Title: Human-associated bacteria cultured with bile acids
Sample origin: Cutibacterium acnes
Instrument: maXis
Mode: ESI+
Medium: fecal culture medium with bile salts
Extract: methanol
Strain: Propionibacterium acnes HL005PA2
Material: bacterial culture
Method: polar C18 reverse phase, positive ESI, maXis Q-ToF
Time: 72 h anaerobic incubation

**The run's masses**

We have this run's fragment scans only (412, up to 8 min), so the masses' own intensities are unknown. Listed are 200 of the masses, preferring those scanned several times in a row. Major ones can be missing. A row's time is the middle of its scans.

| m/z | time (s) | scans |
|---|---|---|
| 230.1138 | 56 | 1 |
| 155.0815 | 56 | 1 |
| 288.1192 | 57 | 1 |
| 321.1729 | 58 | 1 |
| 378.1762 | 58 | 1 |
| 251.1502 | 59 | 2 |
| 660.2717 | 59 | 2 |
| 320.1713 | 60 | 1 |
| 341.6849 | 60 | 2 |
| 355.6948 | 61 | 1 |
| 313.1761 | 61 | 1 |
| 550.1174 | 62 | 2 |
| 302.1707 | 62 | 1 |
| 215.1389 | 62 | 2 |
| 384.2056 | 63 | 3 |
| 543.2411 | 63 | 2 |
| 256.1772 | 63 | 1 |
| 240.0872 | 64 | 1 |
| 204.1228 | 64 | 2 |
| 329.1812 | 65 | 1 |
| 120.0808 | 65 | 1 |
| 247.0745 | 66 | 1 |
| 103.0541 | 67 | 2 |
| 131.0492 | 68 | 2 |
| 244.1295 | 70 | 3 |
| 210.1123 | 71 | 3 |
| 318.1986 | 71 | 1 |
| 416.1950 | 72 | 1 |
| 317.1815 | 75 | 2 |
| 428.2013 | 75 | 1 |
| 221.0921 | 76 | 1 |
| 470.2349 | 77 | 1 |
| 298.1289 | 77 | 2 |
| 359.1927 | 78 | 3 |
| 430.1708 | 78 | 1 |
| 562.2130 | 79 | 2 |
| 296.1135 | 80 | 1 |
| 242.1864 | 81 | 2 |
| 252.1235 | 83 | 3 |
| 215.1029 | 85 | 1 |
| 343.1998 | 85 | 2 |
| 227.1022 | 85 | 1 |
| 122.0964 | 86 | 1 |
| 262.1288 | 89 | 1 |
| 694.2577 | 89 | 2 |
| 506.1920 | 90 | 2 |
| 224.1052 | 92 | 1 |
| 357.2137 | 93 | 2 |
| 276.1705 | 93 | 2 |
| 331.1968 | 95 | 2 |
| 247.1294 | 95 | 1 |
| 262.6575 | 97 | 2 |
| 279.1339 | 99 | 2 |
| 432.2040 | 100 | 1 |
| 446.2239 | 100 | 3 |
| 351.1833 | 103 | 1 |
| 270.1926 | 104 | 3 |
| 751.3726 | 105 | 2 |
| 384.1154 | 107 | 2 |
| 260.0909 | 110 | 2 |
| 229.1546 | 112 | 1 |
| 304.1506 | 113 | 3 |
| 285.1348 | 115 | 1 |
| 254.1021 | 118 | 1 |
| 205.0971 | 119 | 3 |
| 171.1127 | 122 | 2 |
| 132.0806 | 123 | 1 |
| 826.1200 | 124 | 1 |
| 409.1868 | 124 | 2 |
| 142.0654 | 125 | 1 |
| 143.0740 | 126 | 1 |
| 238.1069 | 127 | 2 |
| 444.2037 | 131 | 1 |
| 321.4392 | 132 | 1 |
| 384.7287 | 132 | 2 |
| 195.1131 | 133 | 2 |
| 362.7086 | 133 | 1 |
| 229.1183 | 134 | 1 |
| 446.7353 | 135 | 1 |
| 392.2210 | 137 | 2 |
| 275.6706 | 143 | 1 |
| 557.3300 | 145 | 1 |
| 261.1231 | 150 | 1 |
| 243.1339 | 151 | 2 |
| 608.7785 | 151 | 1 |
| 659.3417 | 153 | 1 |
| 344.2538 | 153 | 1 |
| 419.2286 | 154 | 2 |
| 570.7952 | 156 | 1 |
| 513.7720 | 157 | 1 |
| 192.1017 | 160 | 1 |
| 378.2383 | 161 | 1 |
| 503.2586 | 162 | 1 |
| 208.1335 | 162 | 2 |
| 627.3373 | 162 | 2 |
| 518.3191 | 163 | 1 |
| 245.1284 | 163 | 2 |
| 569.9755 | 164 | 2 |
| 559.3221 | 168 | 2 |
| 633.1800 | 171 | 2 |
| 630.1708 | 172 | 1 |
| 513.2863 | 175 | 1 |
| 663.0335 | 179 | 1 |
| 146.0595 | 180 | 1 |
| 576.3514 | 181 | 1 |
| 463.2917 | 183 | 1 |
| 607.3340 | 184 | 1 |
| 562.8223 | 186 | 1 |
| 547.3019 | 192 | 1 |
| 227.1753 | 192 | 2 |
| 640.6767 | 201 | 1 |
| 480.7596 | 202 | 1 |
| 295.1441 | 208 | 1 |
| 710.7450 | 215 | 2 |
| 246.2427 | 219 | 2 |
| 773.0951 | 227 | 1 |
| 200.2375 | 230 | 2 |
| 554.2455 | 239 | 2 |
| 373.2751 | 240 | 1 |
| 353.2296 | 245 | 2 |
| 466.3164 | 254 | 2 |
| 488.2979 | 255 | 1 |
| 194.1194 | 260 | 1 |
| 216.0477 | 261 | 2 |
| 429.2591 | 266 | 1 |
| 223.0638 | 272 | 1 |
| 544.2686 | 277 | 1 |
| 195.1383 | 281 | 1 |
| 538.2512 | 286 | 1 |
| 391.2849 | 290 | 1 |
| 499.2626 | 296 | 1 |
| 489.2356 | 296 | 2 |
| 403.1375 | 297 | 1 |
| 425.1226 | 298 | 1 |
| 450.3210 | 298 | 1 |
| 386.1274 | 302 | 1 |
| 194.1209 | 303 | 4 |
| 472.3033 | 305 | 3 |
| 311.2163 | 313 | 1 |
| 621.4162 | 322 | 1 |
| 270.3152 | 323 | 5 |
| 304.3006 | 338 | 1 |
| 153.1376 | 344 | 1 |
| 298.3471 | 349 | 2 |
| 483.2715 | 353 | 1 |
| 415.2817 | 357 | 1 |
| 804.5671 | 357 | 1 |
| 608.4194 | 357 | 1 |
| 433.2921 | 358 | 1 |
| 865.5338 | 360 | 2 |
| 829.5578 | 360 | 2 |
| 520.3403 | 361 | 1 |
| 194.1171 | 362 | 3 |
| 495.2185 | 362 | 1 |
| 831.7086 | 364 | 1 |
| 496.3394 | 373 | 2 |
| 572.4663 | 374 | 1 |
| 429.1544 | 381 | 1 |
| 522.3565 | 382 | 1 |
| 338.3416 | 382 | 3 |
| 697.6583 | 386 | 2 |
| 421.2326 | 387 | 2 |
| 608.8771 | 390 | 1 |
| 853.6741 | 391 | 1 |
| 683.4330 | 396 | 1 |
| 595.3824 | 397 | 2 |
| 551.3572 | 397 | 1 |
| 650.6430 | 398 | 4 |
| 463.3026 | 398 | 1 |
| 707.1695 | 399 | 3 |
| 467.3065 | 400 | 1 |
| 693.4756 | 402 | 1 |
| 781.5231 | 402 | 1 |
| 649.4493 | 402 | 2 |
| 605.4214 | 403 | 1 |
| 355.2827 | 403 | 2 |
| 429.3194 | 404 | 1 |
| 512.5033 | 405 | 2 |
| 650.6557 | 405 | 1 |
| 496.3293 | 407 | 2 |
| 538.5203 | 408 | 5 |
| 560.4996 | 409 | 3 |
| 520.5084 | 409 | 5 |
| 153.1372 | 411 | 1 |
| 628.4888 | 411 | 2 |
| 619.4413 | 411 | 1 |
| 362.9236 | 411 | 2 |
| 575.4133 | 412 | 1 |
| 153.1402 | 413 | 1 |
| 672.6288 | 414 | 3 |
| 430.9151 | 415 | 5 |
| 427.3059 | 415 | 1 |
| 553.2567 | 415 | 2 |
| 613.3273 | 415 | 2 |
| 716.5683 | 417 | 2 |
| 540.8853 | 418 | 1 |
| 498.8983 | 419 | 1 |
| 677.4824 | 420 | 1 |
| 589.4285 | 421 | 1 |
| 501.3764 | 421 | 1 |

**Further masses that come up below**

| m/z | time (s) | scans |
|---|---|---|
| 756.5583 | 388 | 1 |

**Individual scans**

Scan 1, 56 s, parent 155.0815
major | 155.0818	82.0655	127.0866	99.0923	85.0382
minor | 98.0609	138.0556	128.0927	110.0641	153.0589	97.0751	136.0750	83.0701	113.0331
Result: Likely Cyclo-prolylglycine, O=C1NCC(=O)N2CCCC12 or a close isomer (C7H10N2O2, [M+H]+). Estimated probability 0.79. Class: Carboxylic acids and derivatives.
Peak assignments: m/z 82.0655 C5H8N+ (loss of C2H3NO2) | m/z 98.0609 C5H8NO+ (loss of C2H3NO) | m/z 99.0923 C5H11N2+ (loss of C2O2) | m/z 127.0866 C6H11N2O+ (loss of CO) | m/z 138.0556 C7H8NO2+ (loss of NH3) | m/z 155.0818 precursor

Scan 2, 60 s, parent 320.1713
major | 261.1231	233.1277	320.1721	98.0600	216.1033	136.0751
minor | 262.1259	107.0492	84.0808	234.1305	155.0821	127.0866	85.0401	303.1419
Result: [M+H]+ of C15H21N5O3; a weak lead is N=C(N)NCCCC1NC(=O)C(Cc2ccc(O)cc2)NC1=O or something close to it. Estimated probability 0.69.
Peak assignments: m/z 84.0808 C5H10N+ | m/z 85.0401 C3H5N2O+ | m/z 98.0600 C5H8NO+ | m/z 107.0492 C7H7O+ | m/z 127.0866 C6H11N2O+ | m/z 136.0751 C8H10NO+ | m/z 155.0821 C7H11N2O2+ | m/z 233.1277 C13H17N2O2+ (loss of C2H5N3O) | m/z 261.1231 C14H17N2O3+ (loss of CH5N3) | m/z 320.1721 precursor

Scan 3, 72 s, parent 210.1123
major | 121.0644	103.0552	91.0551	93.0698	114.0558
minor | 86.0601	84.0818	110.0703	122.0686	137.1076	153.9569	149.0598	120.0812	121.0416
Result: Likely formula C11H15NO3 ([M+H]+, ion C11H16NO3+). Estimated probability 0.87.
Peak assignments: m/z 86.0601 C4H8NO+ | m/z 91.0551 C7H7+ | m/z 93.0698 C7H9+ | m/z 114.0558 C5H8NO2+ (loss of C6H8O) | m/z 120.0812 C8H10N+ (loss of C3H6O3) | m/z 121.0644 C8H9O+ (loss of C3H7NO2) | m/z 149.0598 C9H9O2+ (loss of C2H7NO)

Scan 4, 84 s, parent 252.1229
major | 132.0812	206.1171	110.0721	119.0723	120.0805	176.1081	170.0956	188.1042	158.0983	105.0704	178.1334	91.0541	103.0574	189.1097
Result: Likely formula C13H17NO4 ([M+H]+, ion C13H18NO4+). Estimated probability 0.96. Class: Carboxylic acids and derivatives.
Structure candidates for C13H17NO4 [M+H]+, most likely first: O=C(O)C1CC(O)CN1CC(O)c1ccccc1, p=0.07 | O=C(O)C(Cc1ccccc1)NCC(O)C1CO1 (in silico), p=0.03 | other, p=0.90
Peak assignments: m/z 91.0541 C7H7+ | m/z 105.0704 C8H9+ | m/z 119.0723 C8H9N+• | m/z 120.0805 C8H10N+ | m/z 132.0812 C9H10N+ | m/z 170.0956 C12H12N+ | m/z 206.1171 C12H16NO2+ (loss of CH2O2)

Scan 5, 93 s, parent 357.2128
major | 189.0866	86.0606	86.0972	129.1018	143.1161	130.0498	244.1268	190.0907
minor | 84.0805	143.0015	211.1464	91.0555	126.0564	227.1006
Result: [M+H]+ of C16H28N4O5; a weak lead is Ile-Pro-Gln, CCC(C)C(N)C(=O)N1CCCC1C(=O)NC(CCC(N)=O)C(=O)O or something close to it. This scan alone may not settle the call. Estimated probability 0.52.
Structure candidates for C16H28N4O5 [M+H]+, most likely first: Ile-Pro-Gln, CCC(C)C(N)C(=O)N1CCCC1C(=O)NC(CCC(N)=O)C(=O)O, p=0.31 | Leu-Pro-Gln, CC(C)CC(N)C(=O)N1CCCC1C(=O)NC(CCC(N)=O)C(=O)O, p=0.16 | other, p=0.53
Peak assignments: m/z 84.0805 C5H10N+ | m/z 86.0606 C4H8NO+ | m/z 86.0972 C5H12N+ | m/z 129.1018 C6H13N2O+ | m/z 130.0498 C5H8NO3+ | m/z 189.0866 C7H13N2O4+

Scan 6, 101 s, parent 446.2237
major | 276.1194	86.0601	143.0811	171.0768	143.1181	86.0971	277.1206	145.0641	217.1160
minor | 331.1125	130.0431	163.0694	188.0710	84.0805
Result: Likely formula C18H31N5O8 ([M+H]+, ion C18H32N5O8+). Estimated probability 0.94.
Structure candidates for C18H31N5O8 [M+H]+, most likely first: CC(C)CC(NC(=O)CN)C(=O)N1CC(O)CC1C(=O)NCC(=O)NC(CO)C(=O)O (in silico), p=0.07 | CCC(C)C(NC(=O)CN)C(=O)N1CC(O)CC1C(=O)NCC(=O)NC(CO)C(=O)O (in silico), p=0.04 | other, p=0.89
Peak assignments: m/z 84.0805 C5H10N+ | m/z 86.0601 C4H8NO+ | m/z 86.0971 C5H12N+ | m/z 143.0811 C6H11N2O2+ | m/z 143.1181 C7H15N2O+ | m/z 145.0641 C10H9O+ | m/z 171.0768 C7H11N2O3+ | m/z 188.0710 C11H10NO2+ | m/z 276.1194 C10H18N3O6+ | m/z 331.1125 C13H19N2O8+

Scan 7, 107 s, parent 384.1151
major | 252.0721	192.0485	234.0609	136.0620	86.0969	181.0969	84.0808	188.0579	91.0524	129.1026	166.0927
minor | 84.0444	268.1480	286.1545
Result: Likely S-N6-succinyladenosine, O=C(O)CC(Nc1ncnc2c1ncn2C1OC(CO)C(O)C1O)C(=O)O (C14H17N5O8, [M+H]+). Estimated probability 0.87. Class: Purine nucleosides.
Structure candidates for C14H17N5O8 [M+H]+, most likely first: S-N6-succinyladenosine, O=C(O)CC(Nc1ncnc2c1ncn2C1OC(CO)C(O)C1O)C(=O)O, p=0.87 | other, p=0.13
Peak assignments: m/z 84.0444 C4H6NO+ | m/z 84.0808 C5H10N+ | m/z 86.0969 C5H12N+ | m/z 129.1026 C6H13N2O+ | m/z 136.0620 C5H6N5+ protonated adenine | m/z 181.0969 C9H13N2O2+ | m/z 188.0579 C10H8N2O2+• | m/z 252.0721 C9H10N5O4+ (piece *n1cnc2c(NC(CC(=O)O)C(=O)O)ncnc21)

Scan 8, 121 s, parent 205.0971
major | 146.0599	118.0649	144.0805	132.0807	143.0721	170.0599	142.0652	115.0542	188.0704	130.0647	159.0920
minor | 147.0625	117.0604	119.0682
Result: [M+H]+, C11H12N2O2, O=C(O)C(N)Cc1c[nH]c2ccccc12, Tryptophan [level 2]. Belongs to Organoheterocyclic compounds / Indoles and derivatives.
Peak assignments: m/z 115.0542 C9H7+ (loss of C2H6N2O2) | m/z 118.0649 C8H8N+ (piece *c1c[nH]c2ccccc12) | m/z 130.0647 C9H8N+ indolylmethyl (quinolinium) | m/z 132.0807 C9H10N+ (piece *Cc1c[nH]c2ccccc12) | m/z 142.0652 C10H8N+ (loss of CH5NO2) | m/z 143.0721 C10H9N+• | m/z 144.0805 C10H10N+ (loss of CH3NO2) | m/z 146.0599 C9H8NO+ (loss of C2H5NO) | m/z 159.0920 C10H11N2+ tryptophan immonium | m/z 170.0599 C11H8NO+ (loss of H2O + NH3) | m/z 188.0704 C11H10NO2+ (loss of NH3)

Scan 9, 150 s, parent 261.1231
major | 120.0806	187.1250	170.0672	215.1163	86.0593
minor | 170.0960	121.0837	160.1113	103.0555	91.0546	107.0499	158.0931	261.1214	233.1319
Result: [M+H]+ of C14H16N2O3; best candidate, uncertain: cyclo(Phe-4-Hyp), O=C1C(Cc2ccccc2)N=C(O)C2CC(O)CN12. Estimated probability 0.53. Class: Carboxylic acids and derivatives.
Structure candidates for C14H16N2O3 [M+H]+, most likely first: cyclo(Phe-4-Hyp), O=C1C(Cc2ccccc2)N=C(O)C2CC(O)CN12, p=0.53 | cyclo(-L-Phe-D-6-Hyp), O=C1C(Cc2ccccc2)N=C(O)C2(O)CCCN12, p=0.12 | 3S-hydroxylcyclo(S-Pro-S-Phe), O=C1NC(Cc2ccccc2)C(=O)N2C(O)CCC12, p=0.07 | O=C1NC(Cc2ccccc2)C(=O)N2CCC(O)C12, p=0.04 | other, p=0.24
Peak assignments: m/z 86.0593 C4H8NO+ | m/z 91.0546 C7H7+ | m/z 107.0499 C7H7O+ | m/z 120.0806 C8H10N+ | m/z 160.1113 C11H14N+ | m/z 170.0960 C12H12N+ (loss of C2H5NO3)

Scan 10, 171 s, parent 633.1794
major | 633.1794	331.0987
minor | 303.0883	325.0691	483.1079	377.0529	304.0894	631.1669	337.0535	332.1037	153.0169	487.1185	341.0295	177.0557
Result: Likely Hesperidin, COc1ccc(C2CC(=O)c3c(O)cc(OC4OC(COC5OC(C)C(O)C(O)C5O)C(O)C(O)C4O)cc3O2)cc1O or a close isomer (C28H34O15, [M+Na]+). Estimated probability 0.88. Class: Flavonoids.
Structure candidates for C28H34O15 [M+Na]+, most likely first: Hesperidin, COc1ccc(C2CC(=O)c3c(O)cc(OC4OC(COC5OC(C)C(O)C(O)C5O)C(O)C(O)C4O)cc3O2)cc1O, p=0.30 | Neohesperidin, COc1ccc(C2CC(=O)c3c(O)cc(OC4OC(CO)C(O)C(O)C4OC4OC(C)C(O)C(O)C4O)cc3O2)cc1O, p=0.10 | COc1cc(C2CC(=O)c3c(O)cc(OC4OC(CO)C(O)C(O)C4OC4OC(C)C(O)C(O)C4O)cc3O2)ccc1O, p=0.04 | other, p=0.56
Peak assignments: m/z 331.0987 C12H20NaO9+ | m/z 341.0295 C17H9O8+ | m/z 483.1079 C19H24NaO13+ | m/z 487.1185 C22H24NaO11+ | m/z 633.1794 precursor

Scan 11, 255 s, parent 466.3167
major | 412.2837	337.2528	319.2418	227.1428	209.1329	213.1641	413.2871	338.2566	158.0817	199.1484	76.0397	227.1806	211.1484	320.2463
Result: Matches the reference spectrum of glycocholic acid. Formula C26H43NO6, ion [M+H]+, structure CC12C(O)CC3C(C(O)CC4CC(O)CCC43C)C1CCC2C(C)CCC(O)=NCC(=O)O. Isomers are not excluded. (Steroids and steroid derivatives).
Peak assignments: m/z 158.0817 C7H12NO3+ (piece *C(C)CCC(O)=NCC(=O)O) | m/z 199.1484 C15H19+ | m/z 209.1329 C16H17+ | m/z 211.1484 C16H19+ | m/z 213.1641 C16H21+ | m/z 227.1428 C16H19O+ | m/z 227.1806 C17H23+ | m/z 319.2418 C24H31+ | m/z 337.2528 C24H33O+ | m/z 412.2837 C26H38NO3+ (loss of 3 H2O)

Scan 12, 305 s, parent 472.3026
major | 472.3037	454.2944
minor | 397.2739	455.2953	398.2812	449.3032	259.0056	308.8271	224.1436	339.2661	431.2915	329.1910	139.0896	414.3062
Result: Likely glycodeoxycholic acid, CC(CCC(=O)NCC(=O)O)C1CCC2C3CCC4CC(O)CCC4(C)C3CC(O)C12C or a close isomer (C26H43NO5, [M+Na]+).

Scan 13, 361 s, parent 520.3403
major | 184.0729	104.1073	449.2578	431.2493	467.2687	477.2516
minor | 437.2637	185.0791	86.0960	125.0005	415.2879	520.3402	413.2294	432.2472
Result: Lipid: LPC 18:2 (C26H50NO7P, [M+H]+). Double-bond position and branching are not determined.
Peak assignments: m/z 86.0960 C5H12N+ | m/z 104.1073 C5H14NO+ | m/z 125.0005 C2H6O4P+ | m/z 184.0729 C5H15NO4P+ | m/z 437.2637 C21H42O7P+ (loss of C5H9N) | m/z 520.3402 precursor

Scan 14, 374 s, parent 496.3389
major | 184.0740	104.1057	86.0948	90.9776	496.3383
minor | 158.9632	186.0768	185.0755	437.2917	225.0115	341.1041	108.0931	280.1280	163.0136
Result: LPC 16:0, C24H50NO7P, [M+H]+; lysophosphatidylcholine by its class-specific fragments. Branching and the place of the chain on the backbone are not determined.
Peak assignments: m/z 184.0740 C5H15NO4P+ | m/z 496.3383 precursor

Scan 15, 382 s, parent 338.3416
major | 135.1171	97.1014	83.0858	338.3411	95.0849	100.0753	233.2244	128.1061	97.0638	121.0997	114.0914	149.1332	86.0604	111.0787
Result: Likely formula C22H43NO ([M+H]+, ion C22H44NO+). Estimated probability 0.92. Class: Fatty Acyls.
Peak assignments: m/z 83.0858 C6H11+ | m/z 86.0604 C4H8NO+ | m/z 95.0849 C7H11+ | m/z 97.0638 C6H9O+ | m/z 97.1014 C7H13+ | m/z 100.0753 C5H10NO+ | m/z 114.0914 C6H12NO+ | m/z 128.1061 C7H14NO+ | m/z 135.1171 C10H15+ | m/z 149.1332 C11H17+ | m/z 338.3411 precursor

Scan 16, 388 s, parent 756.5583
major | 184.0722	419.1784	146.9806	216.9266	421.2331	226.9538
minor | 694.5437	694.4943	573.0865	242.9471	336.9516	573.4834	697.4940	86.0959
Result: Probably PC 34:3, C42H78NO8P, as [M+H]+. This scan alone may not settle the call. Estimated probability 0.70.
Peak assignments: m/z 86.0959 C5H12N+ | m/z 184.0722 C5H15NO4P+ | m/z 421.2331 C20H38O7P+

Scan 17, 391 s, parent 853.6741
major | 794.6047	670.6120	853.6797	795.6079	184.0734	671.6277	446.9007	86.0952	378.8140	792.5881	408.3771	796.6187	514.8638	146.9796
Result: Tentatively the lipid SM 42:1;O3 (C47H95N2O7P, [M+Na]+). This scan alone may not settle the call. Estimated probability 0.69.
Peak assignments: m/z 794.6047 C44H86NNaO7P+ (loss of C3H9N) | m/z 796.6187 C44H88NNaO7P+ (loss of C3H7N) | m/z 853.6797 precursor

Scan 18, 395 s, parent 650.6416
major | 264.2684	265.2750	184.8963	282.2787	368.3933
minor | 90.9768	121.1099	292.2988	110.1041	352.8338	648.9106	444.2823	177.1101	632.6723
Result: Cer 18:1;O2/24:0, C42H83NO3, [M+H]+; ceramide by its class-specific fragments.
Peak assignments: m/z 264.2684 C18H34N+ | m/z 282.2787 C18H36NO+ | m/z 292.2988 C20H38N+

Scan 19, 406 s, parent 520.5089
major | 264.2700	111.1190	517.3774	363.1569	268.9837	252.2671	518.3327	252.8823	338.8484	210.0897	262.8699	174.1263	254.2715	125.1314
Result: ceramide; Cer 18:1;O2/16:0; C34H67NO3; [M+H-H2O]+.
Peak assignments: m/z 252.2671 C17H34N+ | m/z 264.2700 C18H34N+

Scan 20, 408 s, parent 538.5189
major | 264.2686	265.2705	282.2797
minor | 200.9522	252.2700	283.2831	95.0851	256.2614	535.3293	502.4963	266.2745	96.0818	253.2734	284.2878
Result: Fragments are those of a ceramide. Mass fits Cer 18:1;O2/16:0, C34H67NO3, as [M+H]+.
Peak assignments: m/z 252.2700 C17H34N+ | m/z 264.2686 C18H34N+ | m/z 282.2797 C18H36NO+

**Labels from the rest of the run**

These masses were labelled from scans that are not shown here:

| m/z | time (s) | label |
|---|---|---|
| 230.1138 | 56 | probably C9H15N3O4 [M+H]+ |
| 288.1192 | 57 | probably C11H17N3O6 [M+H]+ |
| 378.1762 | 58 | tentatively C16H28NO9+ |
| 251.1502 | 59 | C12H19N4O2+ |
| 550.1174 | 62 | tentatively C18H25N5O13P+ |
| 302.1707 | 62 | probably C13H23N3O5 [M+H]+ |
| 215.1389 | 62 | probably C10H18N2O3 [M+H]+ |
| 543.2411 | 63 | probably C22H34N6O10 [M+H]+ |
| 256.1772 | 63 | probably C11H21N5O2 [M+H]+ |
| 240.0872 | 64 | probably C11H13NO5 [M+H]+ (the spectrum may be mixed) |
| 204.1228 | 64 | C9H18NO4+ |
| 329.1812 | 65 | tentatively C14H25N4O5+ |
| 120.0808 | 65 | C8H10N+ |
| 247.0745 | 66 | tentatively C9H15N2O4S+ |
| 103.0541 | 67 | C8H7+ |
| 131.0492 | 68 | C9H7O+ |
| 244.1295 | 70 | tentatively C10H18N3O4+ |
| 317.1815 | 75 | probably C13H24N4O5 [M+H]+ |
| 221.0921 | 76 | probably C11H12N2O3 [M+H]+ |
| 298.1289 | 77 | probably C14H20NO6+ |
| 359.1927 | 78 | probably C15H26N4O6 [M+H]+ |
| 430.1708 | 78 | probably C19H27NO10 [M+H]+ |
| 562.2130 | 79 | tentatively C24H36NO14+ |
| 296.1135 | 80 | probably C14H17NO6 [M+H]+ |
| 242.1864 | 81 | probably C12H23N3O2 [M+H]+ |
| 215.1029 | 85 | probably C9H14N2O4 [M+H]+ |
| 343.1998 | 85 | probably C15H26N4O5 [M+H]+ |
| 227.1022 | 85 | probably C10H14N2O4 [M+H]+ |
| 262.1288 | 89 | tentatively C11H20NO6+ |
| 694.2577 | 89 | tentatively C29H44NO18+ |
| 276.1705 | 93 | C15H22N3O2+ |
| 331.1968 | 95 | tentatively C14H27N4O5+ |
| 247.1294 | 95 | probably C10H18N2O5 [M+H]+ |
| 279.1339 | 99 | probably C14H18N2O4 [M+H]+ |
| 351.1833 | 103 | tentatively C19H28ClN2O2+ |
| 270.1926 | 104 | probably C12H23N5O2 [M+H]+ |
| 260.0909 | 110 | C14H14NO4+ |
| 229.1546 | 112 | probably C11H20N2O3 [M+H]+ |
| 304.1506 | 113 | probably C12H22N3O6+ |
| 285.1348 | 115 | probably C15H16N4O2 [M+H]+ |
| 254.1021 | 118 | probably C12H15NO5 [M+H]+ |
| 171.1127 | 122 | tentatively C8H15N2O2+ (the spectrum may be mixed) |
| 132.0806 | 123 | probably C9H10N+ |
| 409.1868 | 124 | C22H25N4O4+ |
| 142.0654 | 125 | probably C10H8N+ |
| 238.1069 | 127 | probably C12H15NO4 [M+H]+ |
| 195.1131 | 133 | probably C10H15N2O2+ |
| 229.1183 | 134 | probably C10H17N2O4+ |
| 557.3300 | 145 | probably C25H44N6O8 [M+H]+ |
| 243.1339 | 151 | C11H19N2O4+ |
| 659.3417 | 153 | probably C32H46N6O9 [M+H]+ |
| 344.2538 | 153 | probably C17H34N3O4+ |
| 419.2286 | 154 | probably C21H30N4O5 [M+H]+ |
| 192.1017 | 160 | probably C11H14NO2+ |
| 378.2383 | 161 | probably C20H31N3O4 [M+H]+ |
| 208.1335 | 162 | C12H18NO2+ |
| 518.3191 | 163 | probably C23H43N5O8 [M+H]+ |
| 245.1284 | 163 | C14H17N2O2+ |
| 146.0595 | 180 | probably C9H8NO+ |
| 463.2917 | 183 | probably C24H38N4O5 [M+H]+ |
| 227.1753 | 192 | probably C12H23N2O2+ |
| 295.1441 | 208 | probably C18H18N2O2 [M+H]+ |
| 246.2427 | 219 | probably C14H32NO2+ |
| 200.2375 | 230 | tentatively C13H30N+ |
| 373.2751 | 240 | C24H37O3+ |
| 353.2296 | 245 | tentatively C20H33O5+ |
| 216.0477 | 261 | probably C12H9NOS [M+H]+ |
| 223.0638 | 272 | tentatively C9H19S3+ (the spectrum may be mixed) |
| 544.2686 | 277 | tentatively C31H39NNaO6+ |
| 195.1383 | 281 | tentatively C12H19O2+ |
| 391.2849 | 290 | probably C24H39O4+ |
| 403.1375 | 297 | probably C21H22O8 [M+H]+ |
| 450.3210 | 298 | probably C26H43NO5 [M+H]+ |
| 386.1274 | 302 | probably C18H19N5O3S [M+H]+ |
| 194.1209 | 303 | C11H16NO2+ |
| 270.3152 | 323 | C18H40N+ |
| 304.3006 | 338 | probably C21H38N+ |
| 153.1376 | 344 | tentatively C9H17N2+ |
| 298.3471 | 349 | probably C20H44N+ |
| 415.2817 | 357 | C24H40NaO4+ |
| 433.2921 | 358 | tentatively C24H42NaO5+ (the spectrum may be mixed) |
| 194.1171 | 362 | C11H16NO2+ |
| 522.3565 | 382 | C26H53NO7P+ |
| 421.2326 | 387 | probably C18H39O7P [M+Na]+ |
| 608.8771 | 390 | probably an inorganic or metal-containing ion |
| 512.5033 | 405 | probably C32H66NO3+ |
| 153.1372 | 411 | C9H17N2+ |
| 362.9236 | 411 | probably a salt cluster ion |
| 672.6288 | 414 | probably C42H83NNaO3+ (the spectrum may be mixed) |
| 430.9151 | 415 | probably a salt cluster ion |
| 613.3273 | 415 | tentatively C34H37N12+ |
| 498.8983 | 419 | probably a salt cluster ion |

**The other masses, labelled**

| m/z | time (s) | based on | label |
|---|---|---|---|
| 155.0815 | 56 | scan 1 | likely Cyclo-prolylglycine or an isomer, C7H10N2O2 [M+H]+ |
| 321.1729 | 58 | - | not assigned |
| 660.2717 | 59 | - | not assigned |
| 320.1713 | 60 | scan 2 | tentatively N=C(N)NCCCC1NC(=O)C(Cc2ccc(O)cc2)NC1=O or an isomer, C15H21N5O3 [M+H]+ |
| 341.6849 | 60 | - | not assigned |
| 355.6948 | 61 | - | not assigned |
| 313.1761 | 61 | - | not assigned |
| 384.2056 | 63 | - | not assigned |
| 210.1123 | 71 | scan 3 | probably C11H15NO3 [M+H]+ |
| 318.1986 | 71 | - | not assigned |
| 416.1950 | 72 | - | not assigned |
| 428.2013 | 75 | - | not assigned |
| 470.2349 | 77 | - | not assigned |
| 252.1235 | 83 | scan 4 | probably C13H17NO4 [M+H]+ |
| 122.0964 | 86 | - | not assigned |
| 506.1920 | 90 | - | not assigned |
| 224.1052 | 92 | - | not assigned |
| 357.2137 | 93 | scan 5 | tentatively Ile-Pro-Gln or an isomer, C16H28N4O5 [M+H]+ |
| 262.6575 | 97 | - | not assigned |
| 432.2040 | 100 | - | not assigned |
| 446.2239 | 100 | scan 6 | probably C18H31N5O8 [M+H]+ |
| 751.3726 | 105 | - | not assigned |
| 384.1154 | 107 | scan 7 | likely S-N6-succinyladenosine, C14H17N5O8 [M+H]+ |
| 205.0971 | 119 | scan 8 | putatively Tryptophan, C11H12N2O2 [M+H]+ |
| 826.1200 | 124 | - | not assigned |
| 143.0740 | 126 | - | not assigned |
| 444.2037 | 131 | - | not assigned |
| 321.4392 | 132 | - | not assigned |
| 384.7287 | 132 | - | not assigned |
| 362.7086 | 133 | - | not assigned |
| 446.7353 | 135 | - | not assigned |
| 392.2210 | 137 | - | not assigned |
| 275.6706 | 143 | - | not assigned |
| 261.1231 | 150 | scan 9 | tentatively cyclo(Phe-4-Hyp), C14H16N2O3 [M+H]+ |
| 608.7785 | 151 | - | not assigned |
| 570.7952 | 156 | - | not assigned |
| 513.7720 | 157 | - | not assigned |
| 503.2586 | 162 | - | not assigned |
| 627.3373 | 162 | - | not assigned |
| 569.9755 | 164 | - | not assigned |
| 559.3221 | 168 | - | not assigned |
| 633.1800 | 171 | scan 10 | likely Hesperidin or an isomer, C28H34O15 [M+Na]+ |
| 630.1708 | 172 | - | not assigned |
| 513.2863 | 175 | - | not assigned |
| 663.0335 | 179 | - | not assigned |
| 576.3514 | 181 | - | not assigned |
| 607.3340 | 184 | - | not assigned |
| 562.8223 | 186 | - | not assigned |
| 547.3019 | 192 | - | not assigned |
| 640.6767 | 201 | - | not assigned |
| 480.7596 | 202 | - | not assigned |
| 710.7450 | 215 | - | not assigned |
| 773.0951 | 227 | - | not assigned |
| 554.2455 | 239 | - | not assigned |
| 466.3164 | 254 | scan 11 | putatively glycocholic acid, C26H43NO6 [M+H]+ |
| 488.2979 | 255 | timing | probably [M+Na]+ of the molecule that gives 466.3164 (putatively glycocholic acid) |
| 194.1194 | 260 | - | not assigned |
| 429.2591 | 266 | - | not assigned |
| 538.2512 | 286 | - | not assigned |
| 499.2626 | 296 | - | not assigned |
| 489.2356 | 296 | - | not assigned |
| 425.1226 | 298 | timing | probably [M+Na]+ of the molecule that gives 403.1375 (C21H22O8) |
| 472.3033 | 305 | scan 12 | likely glycodeoxycholic acid or an isomer, C26H43NO5 [M+Na]+ |
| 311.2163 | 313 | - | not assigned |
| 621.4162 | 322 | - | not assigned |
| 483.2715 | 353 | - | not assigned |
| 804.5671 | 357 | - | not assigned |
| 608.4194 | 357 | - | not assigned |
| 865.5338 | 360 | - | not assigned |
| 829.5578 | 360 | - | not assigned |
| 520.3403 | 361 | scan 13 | LPC 18:2, C26H50NO7P [M+H]+ |
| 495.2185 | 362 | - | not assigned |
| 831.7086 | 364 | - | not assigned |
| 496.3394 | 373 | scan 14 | LPC 16:0, C24H50NO7P [M+H]+ |
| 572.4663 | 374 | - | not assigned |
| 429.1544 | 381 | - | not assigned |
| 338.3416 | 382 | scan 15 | probably C22H43NO [M+H]+ |
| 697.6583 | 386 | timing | probably [2M+Na]+ of the molecule that gives 338.3416 (C22H43NO) |
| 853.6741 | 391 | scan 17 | tentatively SM 42:1;O3, C47H95N2O7P [M+Na]+ |
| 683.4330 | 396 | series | likely a PEG-type polymer or detergent, one of a series 44.026 Da apart in neutral mass |
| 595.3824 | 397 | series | likely a PEG-type polymer or detergent, one of a series 44.026 Da apart in neutral mass |
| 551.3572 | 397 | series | likely a PEG-type polymer or detergent, one of a series 44.026 Da apart in neutral mass |
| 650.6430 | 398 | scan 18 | Cer 18:1;O2/24:0, C42H83NO3 [M+H]+ |
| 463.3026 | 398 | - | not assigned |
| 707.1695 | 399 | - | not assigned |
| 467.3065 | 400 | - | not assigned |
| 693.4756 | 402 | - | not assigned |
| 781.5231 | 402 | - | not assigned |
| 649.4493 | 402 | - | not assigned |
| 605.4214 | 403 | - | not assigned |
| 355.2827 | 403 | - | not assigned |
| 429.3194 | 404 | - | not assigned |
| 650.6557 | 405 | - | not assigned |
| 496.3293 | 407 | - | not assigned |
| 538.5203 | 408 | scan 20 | Cer 18:1;O2/16:0, C34H67NO3 [M+H]+ |
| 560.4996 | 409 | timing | probably [M+Na]+ of the molecule that gives 538.5203 (Cer 18:1;O2/16:0) |
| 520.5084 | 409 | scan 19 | Cer 18:1;O2/16:0, C34H67NO3 [M+H-H2O]+ |
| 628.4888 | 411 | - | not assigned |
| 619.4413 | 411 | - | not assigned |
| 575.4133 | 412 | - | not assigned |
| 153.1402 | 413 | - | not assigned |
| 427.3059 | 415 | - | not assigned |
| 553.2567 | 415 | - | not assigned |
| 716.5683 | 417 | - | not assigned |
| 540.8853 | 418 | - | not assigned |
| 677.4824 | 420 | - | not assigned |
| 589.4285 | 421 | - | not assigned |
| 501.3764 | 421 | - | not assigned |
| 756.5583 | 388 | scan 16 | likely PC 34:3, C42H78NO8P [M+H]+ |

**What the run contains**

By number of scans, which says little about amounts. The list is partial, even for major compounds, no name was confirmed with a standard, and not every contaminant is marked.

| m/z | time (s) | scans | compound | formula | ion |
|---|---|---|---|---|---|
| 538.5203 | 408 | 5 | Cer 18:1;O2/16:0 | C34H67NO3 | [M+H]+ |
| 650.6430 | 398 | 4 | Cer 18:1;O2/24:0 | C42H83NO3 | [M+H]+ |
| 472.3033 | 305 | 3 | likely glycodeoxycholic acid or an isomer | C26H43NO5 | [M+Na]+ |
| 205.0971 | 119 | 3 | putatively Tryptophan | C11H12N2O2 | [M+H]+ |
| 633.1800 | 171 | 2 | likely Hesperidin or an isomer | C28H34O15 | [M+Na]+ |
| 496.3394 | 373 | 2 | LPC 16:0 | C24H50NO7P | [M+H]+ |
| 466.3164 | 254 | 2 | putatively glycocholic acid | C26H43NO6 | [M+H]+ |
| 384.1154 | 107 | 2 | likely S-N6-succinyladenosine | C14H17N5O8 | [M+H]+ |
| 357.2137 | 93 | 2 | tentatively Ile-Pro-Gln or an isomer | C16H28N4O5 | [M+H]+ |
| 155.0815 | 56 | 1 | likely Cyclo-prolylglycine or an isomer | C7H10N2O2 | [M+H]+ |
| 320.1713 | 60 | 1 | tentatively N=C(N)NCCCC1NC(=O)C(Cc2ccc(O)cc2)NC1=O or an isomer | C15H21N5O3 | [M+H]+ |
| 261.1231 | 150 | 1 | tentatively cyclo(Phe-4-Hyp) | C14H16N2O3 | [M+H]+ |
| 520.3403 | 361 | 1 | LPC 18:2 | C26H50NO7P | [M+H]+ |
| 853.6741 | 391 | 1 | tentatively SM 42:1;O3 | C47H95N2O7P | [M+Na]+ |
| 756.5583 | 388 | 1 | likely PC 34:3 | C42H78NO8P | [M+H]+ |